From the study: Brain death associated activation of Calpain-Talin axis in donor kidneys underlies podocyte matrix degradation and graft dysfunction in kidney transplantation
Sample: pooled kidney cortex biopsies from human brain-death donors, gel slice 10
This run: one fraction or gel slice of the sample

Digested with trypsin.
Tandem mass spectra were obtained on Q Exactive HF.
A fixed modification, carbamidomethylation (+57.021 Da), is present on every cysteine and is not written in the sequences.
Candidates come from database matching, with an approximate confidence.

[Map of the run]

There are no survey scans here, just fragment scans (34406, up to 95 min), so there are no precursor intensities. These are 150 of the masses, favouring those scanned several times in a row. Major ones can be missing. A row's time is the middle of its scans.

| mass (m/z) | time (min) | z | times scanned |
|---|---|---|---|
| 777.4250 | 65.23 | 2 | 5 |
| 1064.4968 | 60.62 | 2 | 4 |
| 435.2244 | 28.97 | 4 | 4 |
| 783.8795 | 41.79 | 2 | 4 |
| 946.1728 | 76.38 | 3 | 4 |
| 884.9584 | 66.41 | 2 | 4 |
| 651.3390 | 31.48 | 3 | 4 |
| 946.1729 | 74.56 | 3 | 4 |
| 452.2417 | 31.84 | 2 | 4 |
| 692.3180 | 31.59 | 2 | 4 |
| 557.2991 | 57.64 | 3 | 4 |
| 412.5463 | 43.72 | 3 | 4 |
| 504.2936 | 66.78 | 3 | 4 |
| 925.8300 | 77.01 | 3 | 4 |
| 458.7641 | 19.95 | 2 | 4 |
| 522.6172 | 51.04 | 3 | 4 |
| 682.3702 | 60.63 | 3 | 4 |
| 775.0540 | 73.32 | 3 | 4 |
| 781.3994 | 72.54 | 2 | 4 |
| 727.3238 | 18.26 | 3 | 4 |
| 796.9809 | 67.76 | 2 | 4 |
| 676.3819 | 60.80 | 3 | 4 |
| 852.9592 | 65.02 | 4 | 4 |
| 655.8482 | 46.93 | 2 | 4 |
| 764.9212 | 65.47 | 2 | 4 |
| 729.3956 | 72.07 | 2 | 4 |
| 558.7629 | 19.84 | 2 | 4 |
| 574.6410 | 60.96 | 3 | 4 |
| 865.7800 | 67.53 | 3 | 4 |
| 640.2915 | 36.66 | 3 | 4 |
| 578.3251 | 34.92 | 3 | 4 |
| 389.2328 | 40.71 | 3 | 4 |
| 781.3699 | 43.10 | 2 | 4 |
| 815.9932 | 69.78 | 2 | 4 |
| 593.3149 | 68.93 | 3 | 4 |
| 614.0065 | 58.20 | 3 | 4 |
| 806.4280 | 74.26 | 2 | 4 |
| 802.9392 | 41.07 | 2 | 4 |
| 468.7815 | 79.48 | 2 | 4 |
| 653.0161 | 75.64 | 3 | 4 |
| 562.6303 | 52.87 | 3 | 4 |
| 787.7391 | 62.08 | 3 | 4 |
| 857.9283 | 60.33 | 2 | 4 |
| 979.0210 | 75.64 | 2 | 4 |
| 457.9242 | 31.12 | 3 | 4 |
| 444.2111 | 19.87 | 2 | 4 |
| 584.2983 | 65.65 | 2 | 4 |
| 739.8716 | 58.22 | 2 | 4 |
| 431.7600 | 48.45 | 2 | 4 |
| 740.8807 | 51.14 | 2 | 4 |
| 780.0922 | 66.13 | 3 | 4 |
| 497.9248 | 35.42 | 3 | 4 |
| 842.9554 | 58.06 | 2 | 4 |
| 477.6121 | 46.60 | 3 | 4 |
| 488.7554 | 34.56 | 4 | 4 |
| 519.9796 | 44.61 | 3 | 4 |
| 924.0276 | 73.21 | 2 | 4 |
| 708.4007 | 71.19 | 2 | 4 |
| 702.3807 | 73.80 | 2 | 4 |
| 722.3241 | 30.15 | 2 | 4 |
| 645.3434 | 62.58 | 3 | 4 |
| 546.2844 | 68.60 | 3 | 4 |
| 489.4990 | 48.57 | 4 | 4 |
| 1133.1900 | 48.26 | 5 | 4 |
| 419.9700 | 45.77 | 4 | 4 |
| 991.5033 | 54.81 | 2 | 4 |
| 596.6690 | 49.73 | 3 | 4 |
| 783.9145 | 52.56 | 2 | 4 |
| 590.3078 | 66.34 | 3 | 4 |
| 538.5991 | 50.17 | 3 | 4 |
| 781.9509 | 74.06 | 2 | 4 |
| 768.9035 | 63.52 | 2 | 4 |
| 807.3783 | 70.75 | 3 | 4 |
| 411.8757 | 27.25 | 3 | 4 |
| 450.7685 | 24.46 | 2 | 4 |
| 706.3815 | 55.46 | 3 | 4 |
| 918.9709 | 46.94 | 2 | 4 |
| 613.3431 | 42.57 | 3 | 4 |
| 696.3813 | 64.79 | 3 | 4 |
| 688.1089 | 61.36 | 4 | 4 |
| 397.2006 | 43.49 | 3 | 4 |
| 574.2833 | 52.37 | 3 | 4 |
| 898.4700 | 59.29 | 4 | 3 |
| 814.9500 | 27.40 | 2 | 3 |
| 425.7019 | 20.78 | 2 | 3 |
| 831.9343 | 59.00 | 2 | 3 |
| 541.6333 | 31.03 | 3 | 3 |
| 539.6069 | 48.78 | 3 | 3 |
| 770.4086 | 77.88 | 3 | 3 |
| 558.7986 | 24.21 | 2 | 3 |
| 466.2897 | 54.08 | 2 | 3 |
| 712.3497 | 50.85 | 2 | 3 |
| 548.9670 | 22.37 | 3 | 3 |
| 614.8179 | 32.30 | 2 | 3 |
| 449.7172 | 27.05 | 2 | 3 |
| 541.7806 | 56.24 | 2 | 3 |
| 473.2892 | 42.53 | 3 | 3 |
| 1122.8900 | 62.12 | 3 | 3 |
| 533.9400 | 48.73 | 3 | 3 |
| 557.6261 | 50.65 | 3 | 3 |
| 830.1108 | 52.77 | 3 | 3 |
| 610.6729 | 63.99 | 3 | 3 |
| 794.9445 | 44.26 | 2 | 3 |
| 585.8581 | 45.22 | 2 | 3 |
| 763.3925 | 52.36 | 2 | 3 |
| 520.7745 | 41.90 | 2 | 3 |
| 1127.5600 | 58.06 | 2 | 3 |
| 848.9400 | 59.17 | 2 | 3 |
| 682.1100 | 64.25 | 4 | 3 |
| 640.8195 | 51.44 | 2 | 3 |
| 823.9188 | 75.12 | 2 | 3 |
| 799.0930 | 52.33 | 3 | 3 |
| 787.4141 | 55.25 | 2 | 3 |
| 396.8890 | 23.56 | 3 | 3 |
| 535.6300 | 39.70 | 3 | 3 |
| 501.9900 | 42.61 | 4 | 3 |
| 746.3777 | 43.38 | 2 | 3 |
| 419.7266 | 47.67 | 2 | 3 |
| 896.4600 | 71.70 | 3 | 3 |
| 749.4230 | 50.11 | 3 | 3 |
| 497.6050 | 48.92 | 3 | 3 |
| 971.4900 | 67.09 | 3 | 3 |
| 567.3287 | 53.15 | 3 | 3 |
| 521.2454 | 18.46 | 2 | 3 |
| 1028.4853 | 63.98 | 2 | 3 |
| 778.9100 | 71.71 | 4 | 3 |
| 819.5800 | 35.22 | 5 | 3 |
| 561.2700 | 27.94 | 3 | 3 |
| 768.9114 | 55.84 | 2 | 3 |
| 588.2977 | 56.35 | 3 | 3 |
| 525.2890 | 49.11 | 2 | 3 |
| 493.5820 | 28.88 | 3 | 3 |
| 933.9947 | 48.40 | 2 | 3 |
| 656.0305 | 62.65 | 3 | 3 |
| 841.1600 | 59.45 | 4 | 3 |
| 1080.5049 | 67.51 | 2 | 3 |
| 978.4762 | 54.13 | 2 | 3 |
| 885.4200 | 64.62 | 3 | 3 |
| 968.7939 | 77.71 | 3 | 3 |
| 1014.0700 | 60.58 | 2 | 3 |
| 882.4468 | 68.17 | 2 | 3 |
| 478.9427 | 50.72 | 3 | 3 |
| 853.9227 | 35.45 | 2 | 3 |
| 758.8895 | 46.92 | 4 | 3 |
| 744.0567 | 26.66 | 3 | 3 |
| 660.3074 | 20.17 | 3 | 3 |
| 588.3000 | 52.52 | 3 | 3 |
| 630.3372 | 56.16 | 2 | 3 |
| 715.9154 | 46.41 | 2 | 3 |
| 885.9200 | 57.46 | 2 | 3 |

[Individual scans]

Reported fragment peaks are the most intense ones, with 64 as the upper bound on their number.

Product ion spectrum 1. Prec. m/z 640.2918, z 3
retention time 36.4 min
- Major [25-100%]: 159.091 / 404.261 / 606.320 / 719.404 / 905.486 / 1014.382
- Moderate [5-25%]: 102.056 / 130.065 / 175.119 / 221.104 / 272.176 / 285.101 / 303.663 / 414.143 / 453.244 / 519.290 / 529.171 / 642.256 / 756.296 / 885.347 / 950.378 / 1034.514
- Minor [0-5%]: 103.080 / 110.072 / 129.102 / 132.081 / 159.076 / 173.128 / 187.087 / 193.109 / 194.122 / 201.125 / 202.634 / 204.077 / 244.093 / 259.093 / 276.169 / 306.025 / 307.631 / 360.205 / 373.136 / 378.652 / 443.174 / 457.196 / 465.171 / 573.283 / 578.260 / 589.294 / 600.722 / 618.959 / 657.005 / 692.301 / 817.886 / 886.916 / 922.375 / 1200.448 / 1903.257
Identified fragments:
y1	175.119
y2	276.169
y3	404.261
y3 2+	202.634
y4	519.290
y5	606.320
y5 2+	303.663
y6	719.404
y6 2+	360.205
y7	905.486
y7 2+	453.244
y13 2+	817.886
b2	285.101
b3	414.143
b4	529.171
b5	642.256
b6	756.296
b6 2+	378.652
b7	885.347
b7 2+	443.174
b8	1014.382
y3-NH3 2+	194.122
y5-NH3	589.294
y9-H2O 2+	573.283
b2-CH4SO	221.104
b4-CH4SO	465.171
b5-CH4SO	578.260
b6-CH4SO	692.301
b8-CH4SO	950.378
parent-CH4SO 3+	618.959
internal IS-CO	173.128
internal IS	201.125
internal NE	244.093
internal EE	259.093
internal NEE	373.136
Imm-E	102.056
Imm-H	110.072
Imm-W	159.091
What it could be:
1. M(ox)HEDINEEWISDKTR, firm

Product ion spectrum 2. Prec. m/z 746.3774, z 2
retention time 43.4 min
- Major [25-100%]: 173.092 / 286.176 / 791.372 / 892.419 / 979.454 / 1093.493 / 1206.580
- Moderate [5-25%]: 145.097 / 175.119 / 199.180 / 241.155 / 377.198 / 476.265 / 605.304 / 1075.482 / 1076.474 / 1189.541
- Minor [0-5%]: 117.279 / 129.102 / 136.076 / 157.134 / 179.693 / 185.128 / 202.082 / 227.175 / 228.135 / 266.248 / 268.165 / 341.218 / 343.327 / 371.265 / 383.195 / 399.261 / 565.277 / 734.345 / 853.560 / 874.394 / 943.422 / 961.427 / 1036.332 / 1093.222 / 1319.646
Identified fragments:
y1	175.119
y3	377.198
y4	476.265
y5	605.304
y6	734.345
y7	791.372
y8	892.419
y9	979.454
y10	1093.493
y11	1206.580
b2	173.092
b3	286.176
b4	399.261
y10-H2O	1075.482
y10-NH3	1076.474
y11-NH3	1189.541
b3-H2O	268.165
a2	145.097
a4	371.265
internal AL-CO	157.134
internal AL	185.128
internal LI-CO	199.180
internal NS	202.082
internal LI	227.175
internal IN	228.135
internal LIN	341.218
What it could be:
1. TALINSTGEEVAMR, firm

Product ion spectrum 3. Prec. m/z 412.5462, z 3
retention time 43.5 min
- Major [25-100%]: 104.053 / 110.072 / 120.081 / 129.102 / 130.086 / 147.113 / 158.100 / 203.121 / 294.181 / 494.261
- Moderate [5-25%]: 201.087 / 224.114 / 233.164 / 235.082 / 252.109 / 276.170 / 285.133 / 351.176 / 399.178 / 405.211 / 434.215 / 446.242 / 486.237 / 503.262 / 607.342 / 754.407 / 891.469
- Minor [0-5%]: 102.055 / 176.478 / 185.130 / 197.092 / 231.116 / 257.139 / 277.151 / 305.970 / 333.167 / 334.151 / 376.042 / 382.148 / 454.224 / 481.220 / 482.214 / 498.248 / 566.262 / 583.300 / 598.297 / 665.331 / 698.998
Identified fragments:
y1	147.113
y2	294.181
y4	494.261
y5	607.342
y6	754.407
y7	891.469
y7 2+	446.242
y8 2+	503.262
b2	231.116
b4	482.214
y1-H2O	129.102
y1-NH3	130.086
y2-H2O	276.170
y2-NH3	277.151
y3-H2O	405.211
a2	203.121
a4	454.224
internal IA	185.130
internal AE	201.087
internal NH-CO	224.114
internal NH	252.109
internal HF-CO	257.139
internal HF	285.133
internal VNH	351.176
internal NHF	399.178
internal VNHF	498.248
Imm-E	102.055
Imm-M	104.053
Imm-H	110.072
Imm-F	120.081
What it could be:
1. MVNHFIAEFK, firm

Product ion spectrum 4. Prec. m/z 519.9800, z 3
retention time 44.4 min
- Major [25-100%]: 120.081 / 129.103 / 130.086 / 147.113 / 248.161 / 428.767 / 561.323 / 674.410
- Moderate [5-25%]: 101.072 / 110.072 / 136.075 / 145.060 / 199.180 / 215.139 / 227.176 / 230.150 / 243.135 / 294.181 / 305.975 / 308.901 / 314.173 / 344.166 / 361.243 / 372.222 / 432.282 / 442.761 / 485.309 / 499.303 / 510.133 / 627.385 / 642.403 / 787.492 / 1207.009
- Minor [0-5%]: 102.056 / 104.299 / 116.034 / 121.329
Identified fragments:
y1	147.113
y2	248.161
y3	361.243
y4	432.282
y5	561.323
y6	674.410
y7	787.492
b2	145.060
b6	642.403
b8 2+	442.761
b9 2+	499.303
y1-H2O	129.103
y1-NH3	130.086
a3	230.150
internal LL-CO	199.180
internal LT	215.139
internal LL	227.176
internal EL	243.135
internal LEA	314.173
Imm-Q	101.072
Imm-E	102.056
What it could be:
1. SGLKKQELLEALTK, firm

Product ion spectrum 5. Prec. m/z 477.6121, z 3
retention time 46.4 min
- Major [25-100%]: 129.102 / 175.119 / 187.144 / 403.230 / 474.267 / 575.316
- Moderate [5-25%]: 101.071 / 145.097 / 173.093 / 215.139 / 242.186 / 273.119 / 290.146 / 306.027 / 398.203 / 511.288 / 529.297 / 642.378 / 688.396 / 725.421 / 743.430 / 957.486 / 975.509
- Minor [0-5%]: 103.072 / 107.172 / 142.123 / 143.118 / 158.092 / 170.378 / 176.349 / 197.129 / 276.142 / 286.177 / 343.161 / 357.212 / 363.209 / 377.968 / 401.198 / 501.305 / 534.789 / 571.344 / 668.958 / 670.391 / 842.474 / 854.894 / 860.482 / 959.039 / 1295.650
Identified fragments:
y1	175.119
y2	290.146
y3	403.230
y4	474.267
y5	575.316
y6	688.396
y8	860.482
y9	975.509
b2	215.139
b5	571.344
b5 2+	286.177
b6	642.378
b7	743.430
y1-NH3	158.092
y2-NH3	273.119
y6-H2O	670.391
y8-H2O	842.474
b2-H2O	197.129
b7-H2O	725.421
b7-H2O 2+	363.209
a2	187.144
internal AT-CO	145.097
internal AT	173.093
internal LK	242.186
internal LKD	357.212
What it could be:
1. TILKDATLTALDR, firm

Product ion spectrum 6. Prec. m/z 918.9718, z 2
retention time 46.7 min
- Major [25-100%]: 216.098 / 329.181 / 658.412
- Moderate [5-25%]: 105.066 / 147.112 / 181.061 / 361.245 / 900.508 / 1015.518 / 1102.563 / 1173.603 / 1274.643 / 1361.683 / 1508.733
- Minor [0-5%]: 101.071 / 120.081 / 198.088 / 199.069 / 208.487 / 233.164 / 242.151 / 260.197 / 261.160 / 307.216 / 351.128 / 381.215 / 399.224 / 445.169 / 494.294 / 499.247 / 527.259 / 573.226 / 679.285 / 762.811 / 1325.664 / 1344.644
Identified fragments:
y1	147.112
y2	260.197
y3	361.245
y6	658.412
y8	900.508
y10	1102.563
y11	1173.603
y12	1274.643
y13	1361.683
y14	1508.733
b2	216.098
b3	329.181
y13-NH3	1344.644
b2-H2O	198.088
b2-NH3	199.069
internal IF-CO	233.164
internal QI	242.151
internal IF	261.160
internal PTVT	399.224
internal SDNQ	445.169
Imm-Q	101.071
Imm-F	120.081
What it could be:
1. SQIFSTASDNQPTVTIK, firm

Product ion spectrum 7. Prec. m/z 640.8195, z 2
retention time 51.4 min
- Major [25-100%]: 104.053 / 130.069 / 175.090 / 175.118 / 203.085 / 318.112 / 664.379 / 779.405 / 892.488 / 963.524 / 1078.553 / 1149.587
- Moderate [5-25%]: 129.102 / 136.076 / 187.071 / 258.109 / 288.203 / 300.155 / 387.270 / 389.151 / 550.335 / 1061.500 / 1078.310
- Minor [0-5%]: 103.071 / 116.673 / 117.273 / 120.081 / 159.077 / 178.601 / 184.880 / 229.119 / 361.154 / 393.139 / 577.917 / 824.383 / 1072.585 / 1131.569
Identified fragments:
y1	175.118
y2	288.203
y3	387.270
y4	550.335
y5	664.379
y6	779.405
y7	892.488
y8	963.524
y9	1078.553
y10	1149.587
b2	203.085
b3	318.112
b4	389.151
y10-H2O	1131.569
a2	175.090
a4	361.154
internal AD-CO	159.077
internal AD	187.071
internal LD	229.119
internal ADA	258.109
internal DAL	300.155
internal DNY	393.139
Imm-M	104.053
Imm-Y	136.076
What it could be:
1. MADALDNYVIR, firm

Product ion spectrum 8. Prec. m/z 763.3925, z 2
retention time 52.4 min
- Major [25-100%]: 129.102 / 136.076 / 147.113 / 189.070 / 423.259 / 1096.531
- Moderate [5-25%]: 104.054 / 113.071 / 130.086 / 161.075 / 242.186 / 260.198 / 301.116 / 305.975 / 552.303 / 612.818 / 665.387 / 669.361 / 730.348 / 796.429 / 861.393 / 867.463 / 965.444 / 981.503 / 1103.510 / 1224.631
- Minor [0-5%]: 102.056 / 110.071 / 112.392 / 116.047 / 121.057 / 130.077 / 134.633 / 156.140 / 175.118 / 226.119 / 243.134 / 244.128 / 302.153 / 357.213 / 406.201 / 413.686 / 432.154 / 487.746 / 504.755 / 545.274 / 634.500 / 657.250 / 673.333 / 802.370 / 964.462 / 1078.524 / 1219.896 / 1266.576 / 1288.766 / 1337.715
Identified fragments:
y1	147.113
y2	260.198
y3	423.259
y4	552.303
y5	665.387
y6	796.429
y7	867.463
y8	981.503
y9	1096.531
y10	1224.631
y10 2+	612.818
y11	1337.715
y11 2+	669.361
b2	189.070
b3	302.153
b5	545.274
b7	730.348
b8	861.393
b9 2+	487.746
b10	1103.510
b11	1266.576
y1-H2O	129.102
y1-NH3	130.086
y2-H2O	242.186
y9-H2O	1078.524
a2	161.075
internal LE	243.134
internal KD	244.128
internal DNA	301.116
internal LKD	357.213
internal LEY	406.201
internal DNAM	432.154
Imm-E	102.056
Imm-M	104.054
Imm-Y	136.076
What it could be:
1. GMLKDNAMLEYLK, firm

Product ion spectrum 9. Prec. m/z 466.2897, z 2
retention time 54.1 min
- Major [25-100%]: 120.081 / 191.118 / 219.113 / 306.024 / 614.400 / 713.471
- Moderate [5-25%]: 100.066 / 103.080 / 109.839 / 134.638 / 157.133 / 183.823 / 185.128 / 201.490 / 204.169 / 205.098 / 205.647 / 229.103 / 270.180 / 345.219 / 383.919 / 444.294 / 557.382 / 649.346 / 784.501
Identified fragments:
y3	345.219
y4	444.294
y5	557.382
y6	614.400
y7	713.471
y8	784.501
b2	219.113
a2	191.118
internal VGI	270.180
Imm-F	120.081
What it could be:
1. FAVGIVIGR, firm

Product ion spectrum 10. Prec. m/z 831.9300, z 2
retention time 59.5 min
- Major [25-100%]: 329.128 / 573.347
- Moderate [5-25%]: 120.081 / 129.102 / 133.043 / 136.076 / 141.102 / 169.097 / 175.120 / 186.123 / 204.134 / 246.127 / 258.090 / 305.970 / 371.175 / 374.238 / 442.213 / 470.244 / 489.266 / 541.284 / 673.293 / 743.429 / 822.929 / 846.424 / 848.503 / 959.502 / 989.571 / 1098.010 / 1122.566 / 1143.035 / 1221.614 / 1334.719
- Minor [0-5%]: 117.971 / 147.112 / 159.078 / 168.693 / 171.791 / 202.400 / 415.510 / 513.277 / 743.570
Identified fragments:
y1	147.112
y2	204.134
y4	374.238
y5	489.266
y8	846.424
y9	959.502
y10	1122.566
y12	1334.719
b2	169.097
b3	329.128
b4	442.213
b5	541.284
y1-H2O	129.102
y2-H2O	186.123
a2	141.102
parent-H2O 2+	822.929
internal PCI	371.175
internal PCIV	470.244
Imm-C(cam)	133.043
Imm-Y	136.076
What it could be:
1. APCIVYIDEIDAVGK, good

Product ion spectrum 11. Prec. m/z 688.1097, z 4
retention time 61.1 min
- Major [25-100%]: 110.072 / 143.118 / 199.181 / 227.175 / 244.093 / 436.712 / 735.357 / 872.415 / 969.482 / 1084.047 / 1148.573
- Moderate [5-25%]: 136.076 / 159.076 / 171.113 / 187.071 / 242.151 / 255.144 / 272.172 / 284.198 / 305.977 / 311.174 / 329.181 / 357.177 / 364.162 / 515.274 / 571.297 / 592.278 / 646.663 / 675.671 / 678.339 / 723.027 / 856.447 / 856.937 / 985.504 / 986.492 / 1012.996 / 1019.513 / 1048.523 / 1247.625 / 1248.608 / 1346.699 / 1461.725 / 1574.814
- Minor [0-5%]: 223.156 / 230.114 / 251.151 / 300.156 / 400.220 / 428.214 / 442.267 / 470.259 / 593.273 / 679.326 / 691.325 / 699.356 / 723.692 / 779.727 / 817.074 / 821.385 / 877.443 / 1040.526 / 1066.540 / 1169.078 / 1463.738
Identified fragments:
y2	272.172
y4	515.274
y5	678.339
y6	735.357
y7	872.415
y7 2+	436.712
y8	985.504
y9	1148.573
y10	1247.625
y11	1346.699
y12	1461.725
y13	1574.814
y14 2+	856.447
y14 3+	571.297
y16 2+	969.482
y16 3+	646.663
y17 2+	1012.996
y17 3+	675.671
y18 2+	1048.523
y18 3+	699.356
y19 2+	1084.047
y19 3+	723.027
y21 2+	1169.078
y21 3+	779.727
b2	227.175
b3	284.198
b5	470.259
y2-NH3	255.144
a2	199.181
a5	442.267
internal LG-CO	143.118
internal AS	159.076
internal LG	171.113
internal GE	187.071
internal HI-CO	223.156
internal AAS	230.114
internal GIA	242.151
internal GEG	244.093
internal HI	251.151
internal LGE	300.156
internal LGEG	357.177
internal PEH	364.162
Imm-H	110.072
Imm-Y	136.076
What it could be:
1. ILGEGIAASPEHIDVVYLHGYGWPR, firm

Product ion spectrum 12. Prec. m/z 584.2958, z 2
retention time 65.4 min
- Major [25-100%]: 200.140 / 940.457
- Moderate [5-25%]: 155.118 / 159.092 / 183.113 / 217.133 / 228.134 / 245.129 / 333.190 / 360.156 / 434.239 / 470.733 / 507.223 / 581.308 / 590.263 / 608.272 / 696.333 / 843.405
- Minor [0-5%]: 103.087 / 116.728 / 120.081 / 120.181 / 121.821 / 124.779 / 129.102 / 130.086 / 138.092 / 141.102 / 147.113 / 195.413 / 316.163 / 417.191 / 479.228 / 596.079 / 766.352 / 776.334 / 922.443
Identified fragments:
y1	147.113
y2	333.190
y3	434.239
y4	581.308
y5	696.333
y6	843.405
y7	940.457
y7 2+	470.733
b2	228.134
y1-H2O	129.102
y1-NH3	130.086
y2-NH3	316.163
y7-H2O	922.443
a2	200.140
internal PF-CO	217.133
internal PF	245.129
internal PFD	360.156
internal PFDF	507.223
internal PFDFT	608.272
Imm-F	120.081
Imm-W	159.092
What it could be:
1. NLPFDFTWK, firm

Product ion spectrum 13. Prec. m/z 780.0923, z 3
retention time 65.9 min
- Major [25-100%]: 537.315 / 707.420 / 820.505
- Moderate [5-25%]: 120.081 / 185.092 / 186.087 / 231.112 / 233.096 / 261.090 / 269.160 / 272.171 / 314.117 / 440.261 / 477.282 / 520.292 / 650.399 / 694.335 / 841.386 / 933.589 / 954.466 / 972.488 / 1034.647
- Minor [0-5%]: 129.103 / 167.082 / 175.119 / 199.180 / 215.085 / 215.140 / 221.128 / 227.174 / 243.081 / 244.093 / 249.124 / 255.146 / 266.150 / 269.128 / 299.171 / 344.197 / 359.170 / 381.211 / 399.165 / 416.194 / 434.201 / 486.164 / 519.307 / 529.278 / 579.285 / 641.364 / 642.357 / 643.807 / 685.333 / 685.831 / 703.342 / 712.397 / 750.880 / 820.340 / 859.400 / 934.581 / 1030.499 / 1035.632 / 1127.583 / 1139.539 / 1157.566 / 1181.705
Identified fragments:
y1	175.119
y2	272.171
y4	440.261
y5	537.315
y5 2+	269.160
y6	650.399
y7	707.420
y8	820.505
y9	933.589
y11	1181.705
b2	261.090
b8	859.400
b9	972.488
b11	1157.566
b11 2+	579.285
b13 2+	703.342
y2-NH3	255.146
y5-NH3	520.292
b2-H2O	243.081
b3-H2O	314.117
b5-H2O	486.164
b8-H2O	841.386
b9-H2O	954.466
b12-H2O 2+	643.807
b13-H2O 2+	694.335
b14-H2O 2+	750.880
a2	233.096
internal GQ	186.087
internal LL-CO	199.180
internal TL	215.140
internal FT-CO	221.128
internal LL	227.174
internal FT-H2O	231.112
internal AGD	244.093
internal FT	249.124
internal PPA	266.150
internal LGQ	299.171
internal GQFT	434.201
Imm-F	120.081
What it could be:
1. EMAGDNKLLGQFTLIGIPPAPR, firm

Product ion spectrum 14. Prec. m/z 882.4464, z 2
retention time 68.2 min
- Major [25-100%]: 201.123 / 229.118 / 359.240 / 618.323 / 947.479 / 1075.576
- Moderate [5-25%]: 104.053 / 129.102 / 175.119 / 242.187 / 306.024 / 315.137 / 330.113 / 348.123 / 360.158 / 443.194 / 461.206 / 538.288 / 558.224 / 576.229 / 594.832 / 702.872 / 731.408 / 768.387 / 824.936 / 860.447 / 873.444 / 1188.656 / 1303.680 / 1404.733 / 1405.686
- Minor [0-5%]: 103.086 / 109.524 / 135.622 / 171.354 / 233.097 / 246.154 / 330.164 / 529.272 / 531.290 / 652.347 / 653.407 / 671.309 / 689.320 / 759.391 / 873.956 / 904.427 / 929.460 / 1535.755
Identified fragments:
y1	175.119
y2	246.154
y3	359.240
y5	531.290
y6	618.323
y7	731.408
y8	860.447
y9	947.479
y10	1075.576
y10 2+	538.288
y11	1188.656
y11 2+	594.832
y12	1303.680
y12 2+	652.347
y13	1404.733
y13 2+	702.872
y14	1535.755
y14 2+	768.387
y15 2+	824.936
b2	229.118
b3	360.158
b4	461.206
b5	576.229
b6	689.320
y9-H2O	929.460
y14-H2O 2+	759.391
b4-H2O	443.194
b5-H2O	558.224
b6-H2O	671.309
a2	201.123
parent-H2O 2+	873.444
internal MT	233.097
internal LK	242.187
internal MTD-H2O	330.113
internal TDL	330.164
internal MTD	348.123
Imm-M	104.053
What it could be:
1. DLMTDLKSEISGDLAR, firm

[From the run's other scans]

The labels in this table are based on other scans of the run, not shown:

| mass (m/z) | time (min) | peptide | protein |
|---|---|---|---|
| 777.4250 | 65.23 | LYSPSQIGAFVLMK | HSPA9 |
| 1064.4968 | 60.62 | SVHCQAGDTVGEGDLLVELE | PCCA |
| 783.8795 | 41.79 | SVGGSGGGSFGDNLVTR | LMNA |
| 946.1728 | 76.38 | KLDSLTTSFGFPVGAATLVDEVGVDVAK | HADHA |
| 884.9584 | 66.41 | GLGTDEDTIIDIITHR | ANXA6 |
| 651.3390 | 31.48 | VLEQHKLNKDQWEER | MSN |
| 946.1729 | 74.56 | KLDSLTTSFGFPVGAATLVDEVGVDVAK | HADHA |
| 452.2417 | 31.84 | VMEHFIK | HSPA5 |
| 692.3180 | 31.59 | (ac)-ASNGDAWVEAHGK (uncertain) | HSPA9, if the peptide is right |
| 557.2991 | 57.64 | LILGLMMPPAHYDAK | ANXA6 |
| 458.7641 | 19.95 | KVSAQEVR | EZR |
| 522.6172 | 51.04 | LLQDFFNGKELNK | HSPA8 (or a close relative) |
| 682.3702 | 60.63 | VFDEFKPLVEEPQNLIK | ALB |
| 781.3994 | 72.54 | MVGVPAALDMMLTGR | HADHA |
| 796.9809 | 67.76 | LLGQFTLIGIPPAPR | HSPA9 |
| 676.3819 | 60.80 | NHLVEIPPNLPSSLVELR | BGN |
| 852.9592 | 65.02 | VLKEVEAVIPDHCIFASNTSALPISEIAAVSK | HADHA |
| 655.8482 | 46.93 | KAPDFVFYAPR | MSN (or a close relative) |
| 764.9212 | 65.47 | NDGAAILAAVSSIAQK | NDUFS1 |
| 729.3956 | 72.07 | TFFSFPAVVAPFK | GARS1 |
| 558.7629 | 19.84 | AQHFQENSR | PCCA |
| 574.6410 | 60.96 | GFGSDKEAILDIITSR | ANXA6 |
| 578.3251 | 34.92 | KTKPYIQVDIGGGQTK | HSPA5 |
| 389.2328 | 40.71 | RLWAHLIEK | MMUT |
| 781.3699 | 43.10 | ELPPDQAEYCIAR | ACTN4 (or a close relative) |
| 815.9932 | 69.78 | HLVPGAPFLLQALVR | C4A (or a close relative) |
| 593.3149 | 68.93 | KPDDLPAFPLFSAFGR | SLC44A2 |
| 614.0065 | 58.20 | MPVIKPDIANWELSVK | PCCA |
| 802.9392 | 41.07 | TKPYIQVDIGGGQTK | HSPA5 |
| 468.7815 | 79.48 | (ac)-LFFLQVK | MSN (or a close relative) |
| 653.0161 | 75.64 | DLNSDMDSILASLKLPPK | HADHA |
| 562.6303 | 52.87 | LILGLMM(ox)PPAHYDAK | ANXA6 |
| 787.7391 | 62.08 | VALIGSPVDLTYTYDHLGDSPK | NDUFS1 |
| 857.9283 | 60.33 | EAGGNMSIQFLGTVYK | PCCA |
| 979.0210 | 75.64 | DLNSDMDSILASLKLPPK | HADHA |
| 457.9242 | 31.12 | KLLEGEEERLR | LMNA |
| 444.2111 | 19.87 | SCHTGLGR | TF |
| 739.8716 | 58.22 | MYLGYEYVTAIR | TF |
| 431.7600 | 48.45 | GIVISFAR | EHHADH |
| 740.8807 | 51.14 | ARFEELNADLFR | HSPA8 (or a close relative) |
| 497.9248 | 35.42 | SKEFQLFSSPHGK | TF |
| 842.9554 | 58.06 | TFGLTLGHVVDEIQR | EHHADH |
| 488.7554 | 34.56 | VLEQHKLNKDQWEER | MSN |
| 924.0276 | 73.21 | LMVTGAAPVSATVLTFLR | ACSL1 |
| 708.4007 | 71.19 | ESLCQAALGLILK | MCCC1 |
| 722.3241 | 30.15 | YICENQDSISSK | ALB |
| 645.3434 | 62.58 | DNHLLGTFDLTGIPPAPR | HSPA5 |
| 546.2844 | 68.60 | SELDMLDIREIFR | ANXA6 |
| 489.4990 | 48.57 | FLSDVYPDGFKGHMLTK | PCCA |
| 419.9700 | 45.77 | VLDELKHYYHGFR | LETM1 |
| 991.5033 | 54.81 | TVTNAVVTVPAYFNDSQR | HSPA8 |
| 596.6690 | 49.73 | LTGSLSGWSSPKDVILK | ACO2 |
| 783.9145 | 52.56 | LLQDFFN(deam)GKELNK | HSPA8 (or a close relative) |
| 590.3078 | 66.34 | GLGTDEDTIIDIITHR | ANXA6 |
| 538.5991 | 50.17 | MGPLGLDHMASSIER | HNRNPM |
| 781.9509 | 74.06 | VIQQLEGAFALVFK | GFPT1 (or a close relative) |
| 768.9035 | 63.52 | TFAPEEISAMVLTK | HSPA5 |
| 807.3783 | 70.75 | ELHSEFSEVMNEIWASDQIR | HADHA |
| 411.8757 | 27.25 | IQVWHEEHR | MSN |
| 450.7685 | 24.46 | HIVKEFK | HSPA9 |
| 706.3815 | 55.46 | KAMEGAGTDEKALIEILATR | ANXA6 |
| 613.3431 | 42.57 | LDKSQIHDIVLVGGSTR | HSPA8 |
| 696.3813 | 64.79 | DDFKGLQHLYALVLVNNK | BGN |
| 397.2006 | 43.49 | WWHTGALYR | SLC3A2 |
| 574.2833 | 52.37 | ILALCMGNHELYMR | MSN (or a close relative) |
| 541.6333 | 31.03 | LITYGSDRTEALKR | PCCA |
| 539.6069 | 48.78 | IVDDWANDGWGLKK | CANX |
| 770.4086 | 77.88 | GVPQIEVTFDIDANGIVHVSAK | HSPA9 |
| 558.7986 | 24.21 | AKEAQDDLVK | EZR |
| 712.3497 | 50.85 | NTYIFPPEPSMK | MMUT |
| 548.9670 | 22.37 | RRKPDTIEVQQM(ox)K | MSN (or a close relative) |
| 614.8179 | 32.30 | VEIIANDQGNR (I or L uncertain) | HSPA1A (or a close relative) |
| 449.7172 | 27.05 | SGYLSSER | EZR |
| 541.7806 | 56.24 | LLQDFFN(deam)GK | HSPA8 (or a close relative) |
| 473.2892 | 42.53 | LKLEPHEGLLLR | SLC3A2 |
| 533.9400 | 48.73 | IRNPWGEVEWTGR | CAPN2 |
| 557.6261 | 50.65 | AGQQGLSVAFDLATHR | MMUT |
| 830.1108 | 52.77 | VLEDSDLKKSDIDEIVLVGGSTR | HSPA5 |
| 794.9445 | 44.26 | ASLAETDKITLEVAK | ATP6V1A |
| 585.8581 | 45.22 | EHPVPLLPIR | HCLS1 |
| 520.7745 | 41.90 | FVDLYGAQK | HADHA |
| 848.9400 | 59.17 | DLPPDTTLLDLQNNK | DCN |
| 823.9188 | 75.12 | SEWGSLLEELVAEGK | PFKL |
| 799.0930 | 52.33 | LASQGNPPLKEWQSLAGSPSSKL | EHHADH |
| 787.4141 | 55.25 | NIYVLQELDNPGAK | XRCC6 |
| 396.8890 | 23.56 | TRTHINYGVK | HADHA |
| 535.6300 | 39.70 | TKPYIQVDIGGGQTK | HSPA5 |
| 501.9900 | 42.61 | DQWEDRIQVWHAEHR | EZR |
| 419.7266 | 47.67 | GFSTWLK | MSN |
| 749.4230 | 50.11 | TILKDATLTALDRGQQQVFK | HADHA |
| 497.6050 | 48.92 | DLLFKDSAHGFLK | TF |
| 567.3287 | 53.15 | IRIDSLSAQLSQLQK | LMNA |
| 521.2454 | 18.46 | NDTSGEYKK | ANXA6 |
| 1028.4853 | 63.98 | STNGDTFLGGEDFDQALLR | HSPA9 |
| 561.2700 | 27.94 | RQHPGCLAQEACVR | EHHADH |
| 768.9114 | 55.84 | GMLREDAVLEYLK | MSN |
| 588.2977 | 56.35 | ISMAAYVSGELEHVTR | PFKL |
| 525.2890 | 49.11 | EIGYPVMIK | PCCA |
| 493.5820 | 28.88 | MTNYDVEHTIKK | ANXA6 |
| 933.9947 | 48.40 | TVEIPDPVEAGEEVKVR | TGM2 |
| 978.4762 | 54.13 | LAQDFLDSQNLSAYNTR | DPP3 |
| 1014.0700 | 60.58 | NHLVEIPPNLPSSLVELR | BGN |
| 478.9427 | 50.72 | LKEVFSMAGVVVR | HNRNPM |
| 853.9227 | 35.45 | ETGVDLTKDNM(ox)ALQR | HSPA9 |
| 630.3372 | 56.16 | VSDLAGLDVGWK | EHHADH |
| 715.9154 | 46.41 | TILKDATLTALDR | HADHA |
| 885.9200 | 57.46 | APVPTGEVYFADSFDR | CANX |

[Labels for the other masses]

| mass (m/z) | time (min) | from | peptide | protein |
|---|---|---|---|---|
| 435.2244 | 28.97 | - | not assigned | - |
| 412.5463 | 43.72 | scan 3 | MVNHFIAEFK | HSPA8 |
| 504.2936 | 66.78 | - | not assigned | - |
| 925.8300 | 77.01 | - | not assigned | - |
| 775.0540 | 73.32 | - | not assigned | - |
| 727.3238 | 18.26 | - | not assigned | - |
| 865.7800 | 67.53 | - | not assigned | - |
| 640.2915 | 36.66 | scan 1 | M(ox)HEDINEEWISDKTR | NDUFS1 |
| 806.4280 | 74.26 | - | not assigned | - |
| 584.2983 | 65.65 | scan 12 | NLPFDFTWK | HNRNPM |
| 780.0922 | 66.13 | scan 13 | EMAGDNKLLGQFTLIGIPPAPR | HSPA9 |
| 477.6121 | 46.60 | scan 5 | TILKDATLTALDR | HADHA |
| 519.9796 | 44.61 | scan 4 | SGLKKQELLEALTK | XRCC6 |
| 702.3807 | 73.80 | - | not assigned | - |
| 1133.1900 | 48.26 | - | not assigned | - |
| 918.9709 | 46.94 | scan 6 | SQIFSTASDNQPTVTIK | HSPA5 |
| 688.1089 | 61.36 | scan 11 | ILGEGIAASPEHIDVVYLHGYGWPR | EHHADH |
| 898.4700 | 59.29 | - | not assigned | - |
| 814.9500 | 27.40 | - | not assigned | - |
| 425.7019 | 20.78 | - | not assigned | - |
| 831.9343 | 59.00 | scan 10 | APCIVYIDEIDAVGK | SPG7 |
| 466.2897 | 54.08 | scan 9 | FAVGIVIGR | FUBP1 (or a close relative) |
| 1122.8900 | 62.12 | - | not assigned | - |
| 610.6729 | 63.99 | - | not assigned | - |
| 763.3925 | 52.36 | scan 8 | GMLKDNAMLEYLK | EZR |
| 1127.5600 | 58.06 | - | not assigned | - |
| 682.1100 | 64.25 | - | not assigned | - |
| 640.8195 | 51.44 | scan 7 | MADALDNYVIR | PCCA |
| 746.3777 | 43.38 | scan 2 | TALINSTGEEVAMR | LMNA |
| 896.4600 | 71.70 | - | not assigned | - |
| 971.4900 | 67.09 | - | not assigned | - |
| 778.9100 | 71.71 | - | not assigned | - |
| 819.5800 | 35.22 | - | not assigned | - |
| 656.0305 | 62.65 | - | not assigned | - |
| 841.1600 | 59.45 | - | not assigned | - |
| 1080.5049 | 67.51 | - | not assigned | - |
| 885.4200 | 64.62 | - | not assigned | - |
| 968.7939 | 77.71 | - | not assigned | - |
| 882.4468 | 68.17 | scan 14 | DLMTDLKSEISGDLAR | ANXA6 |
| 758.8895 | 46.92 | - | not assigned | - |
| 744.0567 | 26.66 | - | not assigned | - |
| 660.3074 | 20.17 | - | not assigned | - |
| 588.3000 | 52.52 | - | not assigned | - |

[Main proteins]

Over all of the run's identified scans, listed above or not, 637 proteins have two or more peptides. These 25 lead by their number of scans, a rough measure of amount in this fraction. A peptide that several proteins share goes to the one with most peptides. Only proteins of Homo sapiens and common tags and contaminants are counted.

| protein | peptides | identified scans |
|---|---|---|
| Trifunctional enzyme subunit alpha, mitochondrial (HADHA, P40939) | 80 | 342 |
| Moesin (MSN, P26038) | 82 | 340 |
| Endoplasmic reticulum chaperone BiP (HSPA5, P11021) | 66 | 208 |
| Stress-70 protein, mitochondrial (HSPA9, P38646) | 74 | 204 |
| Annexin A6 (ANXA6, P08133) | 70 | 180 |
| Prelamin-A/C (LMNA, P02545) | 83 | 168 |
| Ezrin (EZR, P15311) | 56 | 167 |
| Propionyl-CoA carboxylase alpha chain, mitochondrial (PCCA, P05165) | 60 | 162 |
| Peroxisomal bifunctional enzyme (EHHADH, Q08426) | 59 | 149 |
| NADH-ubiquinone oxidoreductase 75 kDa subunit, mitochondrial (NDUFS1, P28331) | 56 | 144 |
| Heat shock cognate 71 kDa protein (HSPA8, P11142) | 41 | 134 |
| Albumin (ALB, P02768) | 52 | 127 |
| Serotransferrin (TF, P02787) | 59 | 116 |
| Long-chain-fatty-acid--CoA ligase 1 (ACSL1, P33121) | 50 | 116 |
| Heterogeneous nuclear ribonucleoprotein M (HNRNPM, P52272) | 53 | 115 |
| Caldesmon (CALD1, Q05682) | 61 | 107 |
| Radixin (RDX, P35241) | 49 | 91 |
| Calpain-2 catalytic subunit (CAPN2, P17655) | 41 | 79 |
| Protein disulfide-isomerase A4 (PDIA4, P13667) | 50 | 77 |
| Methylmalonyl-CoA mutase, mitochondrial (MMUT, P22033) | 43 | 72 |
| ATP-dependent 6-phosphofructokinase, liver type (PFKL, P17858) | 41 | 72 |
| X-ray repair cross-complementing protein 6 (XRCC6, P12956) | 40 | 71 |
| Src substrate cortactin (CTTN, Q14247) | 49 | 66 |
| Methylcrotonoyl-CoA carboxylase subunit alpha, mitochondrial (MCCC1, Q96RQ3) | 35 | 66 |
| Heat shock protein 75 kDa, mitochondrial (TRAP1, Q12931) | 41 | 65 |